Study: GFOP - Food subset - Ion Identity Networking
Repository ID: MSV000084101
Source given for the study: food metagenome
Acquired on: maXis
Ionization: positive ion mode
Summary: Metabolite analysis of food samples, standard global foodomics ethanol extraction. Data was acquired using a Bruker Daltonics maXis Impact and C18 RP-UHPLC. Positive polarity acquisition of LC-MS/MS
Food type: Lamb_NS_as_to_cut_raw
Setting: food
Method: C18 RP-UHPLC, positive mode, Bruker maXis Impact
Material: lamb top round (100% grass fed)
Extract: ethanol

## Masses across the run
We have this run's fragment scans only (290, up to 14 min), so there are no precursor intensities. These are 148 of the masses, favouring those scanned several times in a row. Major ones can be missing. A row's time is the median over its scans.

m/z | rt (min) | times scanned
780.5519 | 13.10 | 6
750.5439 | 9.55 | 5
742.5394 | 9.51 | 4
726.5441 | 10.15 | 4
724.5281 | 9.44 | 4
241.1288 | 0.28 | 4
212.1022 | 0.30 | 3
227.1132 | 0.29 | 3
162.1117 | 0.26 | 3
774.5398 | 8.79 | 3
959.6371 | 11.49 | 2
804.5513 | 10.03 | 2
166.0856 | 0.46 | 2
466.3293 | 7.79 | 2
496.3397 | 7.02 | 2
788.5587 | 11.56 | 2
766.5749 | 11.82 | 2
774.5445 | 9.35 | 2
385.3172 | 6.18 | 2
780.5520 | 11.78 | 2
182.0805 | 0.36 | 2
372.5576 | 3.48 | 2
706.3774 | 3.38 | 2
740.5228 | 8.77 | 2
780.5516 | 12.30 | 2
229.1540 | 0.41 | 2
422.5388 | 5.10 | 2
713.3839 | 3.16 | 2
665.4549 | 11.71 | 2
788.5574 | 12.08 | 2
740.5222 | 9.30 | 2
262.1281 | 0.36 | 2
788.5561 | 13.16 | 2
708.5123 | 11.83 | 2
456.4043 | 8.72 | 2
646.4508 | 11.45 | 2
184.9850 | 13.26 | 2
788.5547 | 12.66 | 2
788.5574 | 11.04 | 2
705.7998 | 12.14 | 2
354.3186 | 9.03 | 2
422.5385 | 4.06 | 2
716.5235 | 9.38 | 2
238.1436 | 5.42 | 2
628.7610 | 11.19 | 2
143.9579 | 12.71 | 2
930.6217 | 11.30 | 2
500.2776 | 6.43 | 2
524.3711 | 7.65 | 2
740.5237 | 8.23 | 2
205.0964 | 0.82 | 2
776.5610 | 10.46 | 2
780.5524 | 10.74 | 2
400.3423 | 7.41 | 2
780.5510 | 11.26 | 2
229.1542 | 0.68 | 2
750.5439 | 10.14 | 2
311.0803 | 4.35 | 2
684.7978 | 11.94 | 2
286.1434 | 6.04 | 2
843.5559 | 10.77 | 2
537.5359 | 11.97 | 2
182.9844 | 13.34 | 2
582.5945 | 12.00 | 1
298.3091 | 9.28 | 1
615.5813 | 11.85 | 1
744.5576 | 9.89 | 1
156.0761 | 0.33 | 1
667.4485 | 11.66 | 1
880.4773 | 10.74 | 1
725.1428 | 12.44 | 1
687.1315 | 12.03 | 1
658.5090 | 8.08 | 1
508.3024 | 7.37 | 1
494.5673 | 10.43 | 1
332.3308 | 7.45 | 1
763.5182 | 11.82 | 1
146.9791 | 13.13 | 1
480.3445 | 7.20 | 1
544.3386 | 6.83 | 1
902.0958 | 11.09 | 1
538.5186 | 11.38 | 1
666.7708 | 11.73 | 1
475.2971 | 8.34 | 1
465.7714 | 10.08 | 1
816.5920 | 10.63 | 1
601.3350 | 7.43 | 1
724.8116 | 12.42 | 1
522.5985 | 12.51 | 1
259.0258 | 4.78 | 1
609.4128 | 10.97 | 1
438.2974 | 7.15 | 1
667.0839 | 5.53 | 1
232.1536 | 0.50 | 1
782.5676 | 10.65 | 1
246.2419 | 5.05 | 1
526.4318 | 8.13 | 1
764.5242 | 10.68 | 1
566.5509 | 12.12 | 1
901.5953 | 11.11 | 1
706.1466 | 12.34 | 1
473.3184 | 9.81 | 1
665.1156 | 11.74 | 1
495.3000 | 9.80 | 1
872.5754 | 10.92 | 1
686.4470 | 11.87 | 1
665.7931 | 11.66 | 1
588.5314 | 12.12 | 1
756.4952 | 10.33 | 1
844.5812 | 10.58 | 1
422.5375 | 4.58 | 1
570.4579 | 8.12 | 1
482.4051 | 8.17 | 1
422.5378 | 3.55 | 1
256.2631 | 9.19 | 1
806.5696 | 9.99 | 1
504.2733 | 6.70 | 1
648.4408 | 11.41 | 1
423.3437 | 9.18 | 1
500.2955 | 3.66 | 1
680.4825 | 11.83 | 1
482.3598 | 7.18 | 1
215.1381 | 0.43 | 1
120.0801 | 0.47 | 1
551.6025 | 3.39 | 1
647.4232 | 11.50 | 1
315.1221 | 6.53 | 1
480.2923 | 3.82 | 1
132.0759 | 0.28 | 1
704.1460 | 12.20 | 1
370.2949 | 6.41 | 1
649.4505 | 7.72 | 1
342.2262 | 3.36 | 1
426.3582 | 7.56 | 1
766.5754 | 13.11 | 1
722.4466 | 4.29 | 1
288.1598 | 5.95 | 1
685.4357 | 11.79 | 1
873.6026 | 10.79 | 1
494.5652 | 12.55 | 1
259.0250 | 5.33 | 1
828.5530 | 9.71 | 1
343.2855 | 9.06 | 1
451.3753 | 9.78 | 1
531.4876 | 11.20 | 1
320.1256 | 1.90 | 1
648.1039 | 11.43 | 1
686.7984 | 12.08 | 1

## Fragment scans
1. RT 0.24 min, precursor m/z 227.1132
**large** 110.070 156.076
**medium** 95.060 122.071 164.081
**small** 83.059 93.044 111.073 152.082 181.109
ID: [M+H]+ of Carnosine (C9H14N4O3); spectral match. C(N)CC(O)=NC(Cc1cnc[nH]1)C(=O)O. Class: Organic acids and derivatives / Peptidomimetics.
Fragment ions: 83.059 C4H7N2+ | 93.044 C5H5N2+ | 95.060 C5H7N2+ | 110.070 C5H8N3+ histidine immonium | 122.071 C6H8N3+ | 152.082 C7H10N3O+ (C2H5NO2 lost) | 156.076 C6H10N3O2+ (C3H5NO lost) | 164.081 C8H10N3O+ (CH5NO2 lost) | 181.109 C8H13N4O+ (CH2O2 lost)

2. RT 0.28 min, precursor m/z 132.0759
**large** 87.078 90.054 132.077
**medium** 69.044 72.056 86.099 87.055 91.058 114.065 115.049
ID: [M+H]+ of C4H9N3O2. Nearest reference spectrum Creatine, CN(CC(=O)O)C(=N)N; the fit is partial, so an isomer is as likely. Class: Organic acids and derivatives > Carboxylic acids and derivatives.
Fragment ions: 69.044 C3H5N2+ (CH5NO2 lost) | 87.055 C3H7N2O+ (CH3NO lost) | 90.054 C3H8NO2+ (CH2N2 lost) | 114.065 C4H8N3O+ (H2O lost) | 132.077 C4H10N3O2+ (precursor)

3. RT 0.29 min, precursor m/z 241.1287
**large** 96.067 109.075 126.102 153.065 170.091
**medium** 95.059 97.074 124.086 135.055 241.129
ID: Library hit: Anserine; C10H16N4O3; [M+H]+; Cn1cncc1CC(N=C(O)CCN)C(=O)O. A positional isomer or stereoisomer could give the same spectrum. Class: Organic acids and derivatives / Peptidomimetics.
Fragment ions: 95.059 C5H7N2+ | 97.074 C5H9N2+ | 109.075 C6H9N2+ | 124.086 C6H10N3+ | 126.102 C6H12N3+ | 135.055 C7H7N2O+ | 153.065 C7H9N2O2+ (C3H8N2O lost) | 170.091 C7H12N3O2+ (C3H5NO lost) | 241.129 C10H17N4O3+ (precursor)

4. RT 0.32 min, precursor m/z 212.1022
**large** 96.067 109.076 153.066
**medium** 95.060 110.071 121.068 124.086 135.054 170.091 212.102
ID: [M+H]+ of C9H13N3O3, probably N-Acetyl-3-methylhistidine, CC(=O)NC(Cc1cncn1C)C(=O)O. Class: Carboxylic acids and derivatives.
Candidates for C9H13N3O3 [M+H]+, with the chance of each: N-Acetyl-3-methylhistidine, CC(=O)NC(Cc1cncn1C)C(=O)O (78%) | other (22%)
Fragment ions: 95.060 C5H7N2+ | 109.076 C6H9N2+ | 110.071 C5H8N3+ histidine immonium | 124.086 C6H10N3+ (C3H4O3 lost) | 135.054 C7H7N2O+ (C2H7NO2 lost) | 153.066 C7H9N2O2+ (C2H5NO lost) | 170.091 C7H12N3O2+ (C2H2O lost) | 212.102 C9H14N3O3+ (precursor)

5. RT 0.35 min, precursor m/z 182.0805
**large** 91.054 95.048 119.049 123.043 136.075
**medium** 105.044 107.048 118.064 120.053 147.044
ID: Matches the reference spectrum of Tyrosine. Formula C9H11NO3, ion [M+H]+, structure O=C(O)C(N)Cc1ccc(O)cc1. Class: Organic acids and derivatives / Carboxylic acids and derivatives.
Fragment ions: 91.054 C7H7+ benzyl/tropylium | 95.048 C6H7O+ (C3H5NO2 lost) | 107.048 C7H7O+ hydroxybenzyl | 118.064 C8H8N+ (CH2O2 + H2O lost) | 119.049 C8H7O+ (CH5NO2 lost) | 123.043 C7H7O2+ (C2H5NO lost) | 136.075 C8H10NO+ tyrosine immonium | 147.044 C9H7O2+ (H2O + NH3 lost)

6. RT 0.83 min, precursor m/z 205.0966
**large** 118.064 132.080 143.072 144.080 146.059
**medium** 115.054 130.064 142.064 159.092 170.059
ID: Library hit: Tryptophan; C11H12N2O2; [M+H]+; NC(Cc1c[nH]c2ccccc12)C(=O)O. Compound class: Indoles and derivatives.
Fragment ions: 115.054 C9H7+ (C2H6N2O2 lost) | 118.064 C8H8N+ (C3H5NO2 lost) | 130.064 C9H8N+ indolylmethyl (quinolinium) | 132.080 C9H10N+ (C2H3NO2 lost) | 142.064 C10H8N+ (CH5NO2 lost) | 144.080 C10H10N+ (CH3NO2 lost) | 146.059 C9H8NO+ (C2H5NO lost) | 159.092 C10H11N2+ tryptophan immonium | 170.059 C11H8NO+ (H2O + NH3 lost)

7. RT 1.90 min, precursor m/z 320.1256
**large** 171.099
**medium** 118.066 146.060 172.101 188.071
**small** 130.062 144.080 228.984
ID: Tentatively aspartyltryptophan, NC(CC(=O)O)C(=O)NC(Cc1c[nH]c2ccccc12)C(=O)O or a related isomer (C15H17N3O5, [M+H]+). Class: Carboxylic acids and derivatives.
Candidates for C15H17N3O5 [M+H]+, with the chance of each: aspartyltryptophan, NC(CC(=O)O)C(=O)NC(Cc1c[nH]c2ccccc12)C(=O)O (17%) | other (83%)
Fragment ions: 144.080 C10H10N+ | 146.060 C9H8NO+ | 188.071 C11H10NO2+

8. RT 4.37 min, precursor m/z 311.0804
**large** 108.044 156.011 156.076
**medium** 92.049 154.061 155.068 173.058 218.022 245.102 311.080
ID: [M+H]+ of C12H14N4O4S, probably Sulfadimethoxine, COc1cc(NS(=O)(=O)c2ccc(N)cc2)nc(OC)n1. Class: Benzene and substituted derivatives.
Candidates for C12H14N4O4S [M+H]+, with the chance of each: Sulfadimethoxine, COc1cc(NS(=O)(=O)c2ccc(N)cc2)nc(OC)n1 (79%) | sulphamoprine, COc1cc(OC)nc(NS(=O)(=O)c2ccc(N)cc2)n1 (9%) | Sulfadoxine, COc1ncnc(NS(=O)(=O)c2ccc(N)cc2)c1OC (5%) | other (7%)
Fragment ions: 92.049 C6H6N+ | 108.044 C6H6NO+ | 154.061 C6H8N3O2+ | 156.011 C6H6NO2S+ | 156.076 C6H10N3O2+ | 218.022 C6H8N3O4S+ (C6H7N lost) | 245.102 C12H13N4O2+ (H2O2S lost) | 311.080 C12H15N4O4S+ (precursor)

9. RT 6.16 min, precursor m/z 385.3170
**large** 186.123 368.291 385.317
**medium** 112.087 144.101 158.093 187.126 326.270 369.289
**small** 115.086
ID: Likely Ethyl lauroyl arginate, CCCCCCCCCCCC(=O)NC(CCCN=C(N)N)C(=O)OCC or a close isomer (C20H40N4O3, [M+H]+). Class: Carboxylic acids and derivatives.
Fragment ions: 112.087 C5H10N3+ | 115.086 C5H11N2O+ | 144.101 C7H14NO2+ | 186.123 C8H16N3O2+ | 326.270 C19H36NO3+ (CH5N3 lost) | 368.291 C20H38N3O3+ (NH3 lost) | 385.317 C20H41N4O3+ (precursor)

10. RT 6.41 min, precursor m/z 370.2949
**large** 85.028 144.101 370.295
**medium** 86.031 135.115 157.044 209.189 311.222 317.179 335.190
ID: acylcarnitine; CAR 14:1; C21H39NO4; [M+H]+.
Fragment ions: 85.028 C4H5O2+ | 135.115 C10H15+ | 144.101 C7H14NO2+ | 209.189 C14H25O+ | 311.222 C18H31O4+ (C3H9N lost) | 370.295 C21H40NO4+ (precursor)

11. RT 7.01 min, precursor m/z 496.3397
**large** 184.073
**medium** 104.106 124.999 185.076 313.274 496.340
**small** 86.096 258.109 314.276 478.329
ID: [M+H]+ of LPC 16:0, C24H50NO7P (rule-based lipid annotation). The spectrum gives chain length, not branching or attachment site.
Fragment ions: 86.096 C5H12N+ | 104.106 C5H14NO+ | 124.999 C2H6O4P+ | 184.073 C5H15NO4P+ | 313.274 C19H37O3+ | 478.329 C24H49NO6P+ (H2O lost) | 496.340 C24H51NO7P+ (precursor)

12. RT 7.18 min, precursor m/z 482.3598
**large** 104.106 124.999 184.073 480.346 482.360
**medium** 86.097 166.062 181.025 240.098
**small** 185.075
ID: C24H52NO6P, [M+H]+: LPC O-16:0 or an isomer (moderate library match). Branching and the place of the chain on the backbone are not determined. (ether lysophosphatidylcholine).
Fragment ions: 86.097 C5H12N+ | 104.106 C5H14NO+ | 124.999 C2H6O4P+ | 166.062 C5H13NO3P+ | 184.073 C5H15NO4P+ | 482.360 C24H53NO6P+ (precursor)

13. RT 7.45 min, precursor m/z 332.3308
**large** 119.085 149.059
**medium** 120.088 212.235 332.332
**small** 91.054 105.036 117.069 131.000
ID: Likely dodecyl-[(4-ethylphenyl)methyl]-dimethylazanium, CCCCCCCCCCCC[N+](C)(C)Cc1ccc(CC)cc1 or a close isomer (C23H42N, [M]+). Class: Benzene and substituted derivatives.
Fragment ions: 91.054 C7H7+ | 117.069 C9H9+ | 119.085 C9H11+ | 212.235 C14H30N+ | 332.332 C23H42N+ (precursor)

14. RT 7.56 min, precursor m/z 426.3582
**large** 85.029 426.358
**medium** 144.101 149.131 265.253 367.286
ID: [M+H]+ of CAR 18:1, C25H47NO4 (rule-based lipid annotation).
Fragment ions: 85.029 C4H5O2+ | 144.101 C7H14NO2+ | 149.131 C11H17+ | 265.253 C18H33O+ | 426.358 C25H48NO4+ (precursor)

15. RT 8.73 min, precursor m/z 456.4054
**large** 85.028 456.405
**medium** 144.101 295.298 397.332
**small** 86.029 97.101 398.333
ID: [M+H]+ of CAR 20:0, C27H53NO4 (rule-based lipid annotation). Branching and the place of the chain on the backbone are not determined.
Fragment ions: 85.028 C4H5O2+ | 97.101 C7H13+ | 144.101 C7H14NO2+ | 295.298 C20H39O+ | 397.332 C24H45O4+ (C3H9N lost) | 456.405 C27H54NO4+ (precursor)

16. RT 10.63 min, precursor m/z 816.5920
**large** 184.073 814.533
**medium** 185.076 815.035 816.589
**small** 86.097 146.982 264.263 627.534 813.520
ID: [M+H]+ of PC O-40:8, C48H82NO7P (rule-based lipid annotation). Only the total of carbons and double bonds is known.
Fragment ions: 184.073 C5H15NO4P+ | 816.589 C48H83NO7P+ (precursor)

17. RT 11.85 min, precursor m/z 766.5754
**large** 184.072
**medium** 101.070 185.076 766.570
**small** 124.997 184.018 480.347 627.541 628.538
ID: ether phosphatidylcholine; PC O-36:5; C44H80NO7P; [M+H]+. Only the total of carbons and double bonds is known.
Fragment ions: 184.072 C5H15NO4P+ | 766.570 C44H81NO7P+ (precursor)

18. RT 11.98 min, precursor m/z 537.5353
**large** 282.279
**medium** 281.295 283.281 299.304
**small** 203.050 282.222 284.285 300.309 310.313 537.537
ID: Tentatively N-[2-(hexadecanoylamino)ethyl]hexadecanamide, CCCCCCCCCCCCCCCC(=O)NCCNC(=O)CCCCCCCCCCCCCCC or a related isomer (C34H68N2O2, [M+H]+). Class: Fatty Acyls.
Fragment ions: 281.295 C18H37N2+ | 282.279 C18H36NO+ | 299.304 C18H39N2O+ | 537.537 C34H69N2O2+ (precursor)

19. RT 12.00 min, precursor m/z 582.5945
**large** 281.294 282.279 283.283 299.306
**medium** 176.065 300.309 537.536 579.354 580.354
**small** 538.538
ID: Likely N-[2-(hexadecanoylamino)ethyl]octadecanamide, CCCCCCCCCCCCCCCCCC(=O)NCCNC(=O)CCCCCCCCCCCCCCC or a close isomer (C36H72N2O2, [M+NH4]+).
Fragment ions: 281.294 C18H37N2+ | 282.279 C18H36NO+ | 299.306 C18H39N2O+ | 537.536 C34H69N2O2+ (C2H7N lost)

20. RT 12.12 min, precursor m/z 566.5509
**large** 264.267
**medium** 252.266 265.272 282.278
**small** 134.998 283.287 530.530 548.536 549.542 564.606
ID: Fragments are those of a ceramide. Mass fits Cer 18:1;O2/18:0, C36H71NO3, as [M+H]+.
Fragment ions: 252.266 C17H34N+ | 264.267 C18H34N+ | 282.278 C18H36NO+ | 548.536 C36H70NO2+ (H2O lost)

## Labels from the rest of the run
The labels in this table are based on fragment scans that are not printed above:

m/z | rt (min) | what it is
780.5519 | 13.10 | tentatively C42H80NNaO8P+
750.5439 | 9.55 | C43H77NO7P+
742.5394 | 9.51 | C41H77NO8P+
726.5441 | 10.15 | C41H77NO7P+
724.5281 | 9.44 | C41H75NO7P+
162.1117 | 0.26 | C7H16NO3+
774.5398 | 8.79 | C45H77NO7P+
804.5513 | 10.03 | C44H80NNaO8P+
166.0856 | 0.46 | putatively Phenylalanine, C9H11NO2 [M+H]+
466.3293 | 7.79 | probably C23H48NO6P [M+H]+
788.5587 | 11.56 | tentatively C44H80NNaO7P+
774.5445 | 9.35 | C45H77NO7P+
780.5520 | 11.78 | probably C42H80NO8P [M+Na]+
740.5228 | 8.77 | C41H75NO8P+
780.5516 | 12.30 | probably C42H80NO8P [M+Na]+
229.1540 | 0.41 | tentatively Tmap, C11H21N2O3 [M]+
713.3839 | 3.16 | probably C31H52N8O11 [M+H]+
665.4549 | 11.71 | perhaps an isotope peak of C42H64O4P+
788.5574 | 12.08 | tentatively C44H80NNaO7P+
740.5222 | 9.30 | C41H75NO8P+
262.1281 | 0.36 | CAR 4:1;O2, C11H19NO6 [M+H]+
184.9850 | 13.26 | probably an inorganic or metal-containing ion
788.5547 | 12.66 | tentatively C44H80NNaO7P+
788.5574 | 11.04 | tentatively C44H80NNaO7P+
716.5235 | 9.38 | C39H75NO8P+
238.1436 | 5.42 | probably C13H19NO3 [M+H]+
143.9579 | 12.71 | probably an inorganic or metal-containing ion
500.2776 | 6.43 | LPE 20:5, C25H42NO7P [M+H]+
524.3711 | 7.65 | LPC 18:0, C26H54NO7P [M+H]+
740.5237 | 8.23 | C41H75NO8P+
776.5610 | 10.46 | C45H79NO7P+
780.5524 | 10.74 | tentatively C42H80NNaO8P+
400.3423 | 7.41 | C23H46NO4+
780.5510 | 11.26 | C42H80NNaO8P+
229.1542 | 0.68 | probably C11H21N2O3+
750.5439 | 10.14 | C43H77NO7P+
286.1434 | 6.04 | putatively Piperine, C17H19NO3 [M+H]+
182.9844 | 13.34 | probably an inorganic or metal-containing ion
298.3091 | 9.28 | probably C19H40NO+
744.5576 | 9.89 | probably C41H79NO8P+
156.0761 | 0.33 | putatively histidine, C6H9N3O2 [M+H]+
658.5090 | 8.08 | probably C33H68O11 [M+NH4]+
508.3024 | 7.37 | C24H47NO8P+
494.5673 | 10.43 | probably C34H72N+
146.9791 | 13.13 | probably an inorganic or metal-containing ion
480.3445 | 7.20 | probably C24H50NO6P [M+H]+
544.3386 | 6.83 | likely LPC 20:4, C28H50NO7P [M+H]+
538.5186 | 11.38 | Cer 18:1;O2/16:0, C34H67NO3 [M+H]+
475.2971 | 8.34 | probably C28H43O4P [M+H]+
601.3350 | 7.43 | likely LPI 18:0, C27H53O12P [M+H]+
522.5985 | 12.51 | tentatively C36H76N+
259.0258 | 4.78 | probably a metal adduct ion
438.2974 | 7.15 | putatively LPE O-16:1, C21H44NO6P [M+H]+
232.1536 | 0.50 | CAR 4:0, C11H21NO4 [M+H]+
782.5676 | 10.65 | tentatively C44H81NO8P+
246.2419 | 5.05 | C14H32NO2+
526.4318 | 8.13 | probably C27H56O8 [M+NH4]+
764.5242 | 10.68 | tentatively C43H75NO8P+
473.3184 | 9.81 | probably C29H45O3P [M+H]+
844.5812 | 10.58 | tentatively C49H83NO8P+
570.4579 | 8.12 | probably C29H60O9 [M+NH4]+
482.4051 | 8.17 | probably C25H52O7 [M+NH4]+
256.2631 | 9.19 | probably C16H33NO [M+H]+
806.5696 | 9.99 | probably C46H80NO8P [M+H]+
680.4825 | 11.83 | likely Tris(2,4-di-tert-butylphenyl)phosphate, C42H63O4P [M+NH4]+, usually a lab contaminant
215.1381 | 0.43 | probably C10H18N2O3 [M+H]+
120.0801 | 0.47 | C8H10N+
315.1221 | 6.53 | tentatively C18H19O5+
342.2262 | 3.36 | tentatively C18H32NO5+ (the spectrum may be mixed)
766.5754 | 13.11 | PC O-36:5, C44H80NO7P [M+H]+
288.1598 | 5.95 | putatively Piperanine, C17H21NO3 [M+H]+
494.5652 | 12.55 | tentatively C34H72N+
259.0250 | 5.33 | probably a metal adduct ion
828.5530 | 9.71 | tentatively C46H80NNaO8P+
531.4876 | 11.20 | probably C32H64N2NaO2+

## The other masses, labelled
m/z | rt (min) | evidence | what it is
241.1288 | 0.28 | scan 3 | putatively Anserine, C10H16N4O3 [M+H]+
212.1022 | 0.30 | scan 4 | likely N-Acetyl-3-methylhistidine, C9H13N3O3 [M+H]+
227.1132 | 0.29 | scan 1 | putatively Carnosine, C9H14N4O3 [M+H]+
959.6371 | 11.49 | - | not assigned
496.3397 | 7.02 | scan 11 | LPC 16:0, C24H50NO7P [M+H]+
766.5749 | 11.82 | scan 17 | PC O-36:5, C44H80NO7P [M+H]+
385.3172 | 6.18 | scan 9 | likely Ethyl lauroyl arginate or an isomer, C20H40N4O3 [M+H]+
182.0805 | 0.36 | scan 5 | putatively Tyrosine, C9H11NO3 [M+H]+
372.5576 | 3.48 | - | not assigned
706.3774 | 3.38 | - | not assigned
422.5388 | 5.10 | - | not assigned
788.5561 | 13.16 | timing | probably [M+Na]+ of the molecule that gives 766.5754 (PC O-36:5)
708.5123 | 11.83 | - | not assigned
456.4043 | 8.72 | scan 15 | CAR 20:0, C27H53NO4 [M+H]+
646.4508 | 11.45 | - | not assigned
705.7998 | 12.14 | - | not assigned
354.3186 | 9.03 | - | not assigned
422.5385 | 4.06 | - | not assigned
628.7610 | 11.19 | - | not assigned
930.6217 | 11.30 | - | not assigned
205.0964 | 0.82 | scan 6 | putatively Tryptophan, C11H12N2O2 [M+H]+
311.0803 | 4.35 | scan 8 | likely Sulfadimethoxine, C12H14N4O4S [M+H]+, often an added standard
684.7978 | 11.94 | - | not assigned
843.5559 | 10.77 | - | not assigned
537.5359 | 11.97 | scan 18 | tentatively N-[2-(hexadecanoylamino)ethyl]hexadecanamide or an isomer, C34H68N2O2 [M+H]+, usually a lab contaminant
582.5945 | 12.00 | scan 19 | likely N-[2-(hexadecanoylamino)ethyl]octadecanamide or an isomer, C36H72N2O2 [M+NH4]+, usually a lab contaminant
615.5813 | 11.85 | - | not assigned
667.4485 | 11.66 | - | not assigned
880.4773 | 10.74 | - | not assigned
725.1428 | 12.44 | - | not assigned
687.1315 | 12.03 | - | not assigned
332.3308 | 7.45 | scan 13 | likely dodecyl-[(4-ethylphenyl)methyl]-dimethylazanium or an isomer, C23H42N [M]+, usually a lab contaminant
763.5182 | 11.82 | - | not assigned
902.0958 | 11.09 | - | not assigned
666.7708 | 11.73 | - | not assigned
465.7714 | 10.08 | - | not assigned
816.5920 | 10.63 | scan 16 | PC O-40:8, C48H82NO7P [M+H]+
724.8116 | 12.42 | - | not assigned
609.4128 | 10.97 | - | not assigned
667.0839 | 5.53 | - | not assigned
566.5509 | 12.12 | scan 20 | Cer 18:1;O2/18:0, C36H71NO3 [M+H]+
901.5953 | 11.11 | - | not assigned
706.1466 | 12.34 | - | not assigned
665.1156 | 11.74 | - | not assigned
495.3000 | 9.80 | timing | probably [M+Na]+ of the molecule that gives 473.3184 (C29H45O3P)
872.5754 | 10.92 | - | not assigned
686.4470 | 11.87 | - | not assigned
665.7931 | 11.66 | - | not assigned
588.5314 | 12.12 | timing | probably [M+Na]+ of the molecule that gives 566.5509 (Cer 18:1;O2/18:0)
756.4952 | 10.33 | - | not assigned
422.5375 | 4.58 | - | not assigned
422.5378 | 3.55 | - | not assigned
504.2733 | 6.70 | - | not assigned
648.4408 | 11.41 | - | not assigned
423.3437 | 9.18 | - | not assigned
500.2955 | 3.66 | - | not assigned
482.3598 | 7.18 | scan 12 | tentatively LPC O-16:0 or an isomer, C24H52NO6P [M+H]+
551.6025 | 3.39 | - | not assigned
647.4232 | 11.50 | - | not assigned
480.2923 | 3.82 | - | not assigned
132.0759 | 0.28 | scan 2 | tentatively Creatine or an isomer, C4H9N3O2 [M+H]+
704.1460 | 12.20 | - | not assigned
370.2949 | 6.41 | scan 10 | CAR 14:1, C21H39NO4 [M+H]+
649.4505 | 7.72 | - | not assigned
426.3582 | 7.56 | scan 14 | CAR 18:1, C25H47NO4 [M+H]+
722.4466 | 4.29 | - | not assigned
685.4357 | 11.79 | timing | probably [M+Na]+ of the molecule that gives 680.4825 (likely Tris(2,4-di-tert-butylphenyl)phosphate), usually a lab contaminant
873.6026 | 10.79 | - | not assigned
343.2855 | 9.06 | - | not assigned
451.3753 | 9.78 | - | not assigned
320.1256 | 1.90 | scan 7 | tentatively aspartyltryptophan or an isomer, C15H17N3O5 [M+H]+
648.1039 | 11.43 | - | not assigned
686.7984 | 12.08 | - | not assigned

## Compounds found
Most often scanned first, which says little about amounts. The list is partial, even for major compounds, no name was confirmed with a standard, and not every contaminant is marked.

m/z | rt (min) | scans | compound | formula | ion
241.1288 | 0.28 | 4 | putatively Anserine | C10H16N4O3 | [M+H]+
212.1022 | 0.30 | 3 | likely N-Acetyl-3-methylhistidine | C9H13N3O3 | [M+H]+
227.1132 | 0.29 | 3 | putatively Carnosine | C9H14N4O3 | [M+H]+
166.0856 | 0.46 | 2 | putatively Phenylalanine | C9H11NO2 | [M+H]+
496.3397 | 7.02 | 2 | LPC 16:0 | C24H50NO7P | [M+H]+
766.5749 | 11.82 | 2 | PC O-36:5 | C44H80NO7P | [M+H]+
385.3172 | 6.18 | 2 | likely Ethyl lauroyl arginate or an isomer | C20H40N4O3 | [M+H]+
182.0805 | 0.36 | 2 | putatively Tyrosine | C9H11NO3 | [M+H]+
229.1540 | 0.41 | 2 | tentatively Tmap | C11H21N2O3 | [M]+
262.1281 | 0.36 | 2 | CAR 4:1;O2 | C11H19NO6 | [M+H]+
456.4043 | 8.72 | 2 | CAR 20:0 | C27H53NO4 | [M+H]+
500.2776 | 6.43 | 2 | LPE 20:5 | C25H42NO7P | [M+H]+
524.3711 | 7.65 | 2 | LPC 18:0 | C26H54NO7P | [M+H]+
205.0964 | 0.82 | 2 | putatively Tryptophan | C11H12N2O2 | [M+H]+
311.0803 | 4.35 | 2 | likely Sulfadimethoxine, often an added standard | C12H14N4O4S | [M+H]+
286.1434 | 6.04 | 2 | putatively Piperine | C17H19NO3 | [M+H]+
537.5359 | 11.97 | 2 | tentatively N-[2-(hexadecanoylamino)ethyl]hexadecanamide or an isomer, usually a lab contaminant | C34H68N2O2 | [M+H]+
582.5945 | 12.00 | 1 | likely N-[2-(hexadecanoylamino)ethyl]octadecanamide or an isomer, usually a lab contaminant | C36H72N2O2 | [M+NH4]+
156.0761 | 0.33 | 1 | putatively histidine | C6H9N3O2 | [M+H]+
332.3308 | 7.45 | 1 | likely dodecyl-[(4-ethylphenyl)methyl]-dimethylazanium or an isomer, usually a lab contaminant | C23H42N | [M]+
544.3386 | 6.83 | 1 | likely LPC 20:4 | C28H50NO7P | [M+H]+
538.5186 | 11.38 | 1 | Cer 18:1;O2/16:0 | C34H67NO3 | [M+H]+
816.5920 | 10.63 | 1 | PC O-40:8 | C48H82NO7P | [M+H]+
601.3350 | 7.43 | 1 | likely LPI 18:0 | C27H53O12P | [M+H]+
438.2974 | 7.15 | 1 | putatively LPE O-16:1 | C21H44NO6P | [M+H]+
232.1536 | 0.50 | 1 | CAR 4:0 | C11H21NO4 | [M+H]+
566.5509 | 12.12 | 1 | Cer 18:1;O2/18:0 | C36H71NO3 | [M+H]+
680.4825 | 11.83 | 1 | likely Tris(2,4-di-tert-butylphenyl)phosphate, usually a lab contaminant | C42H63O4P | [M+NH4]+
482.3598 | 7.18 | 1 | tentatively LPC O-16:0 or an isomer | C24H52NO6P | [M+H]+
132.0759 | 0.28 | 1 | tentatively Creatine or an isomer | C4H9N3O2 | [M+H]+
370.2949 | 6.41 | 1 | CAR 14:1 | C21H39NO4 | [M+H]+
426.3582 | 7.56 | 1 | CAR 18:1 | C25H47NO4 | [M+H]+
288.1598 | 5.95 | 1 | putatively Piperanine | C17H21NO3 | [M+H]+
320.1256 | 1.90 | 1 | tentatively aspartyltryptophan or an isomer | C15H17N3O5 | [M+H]+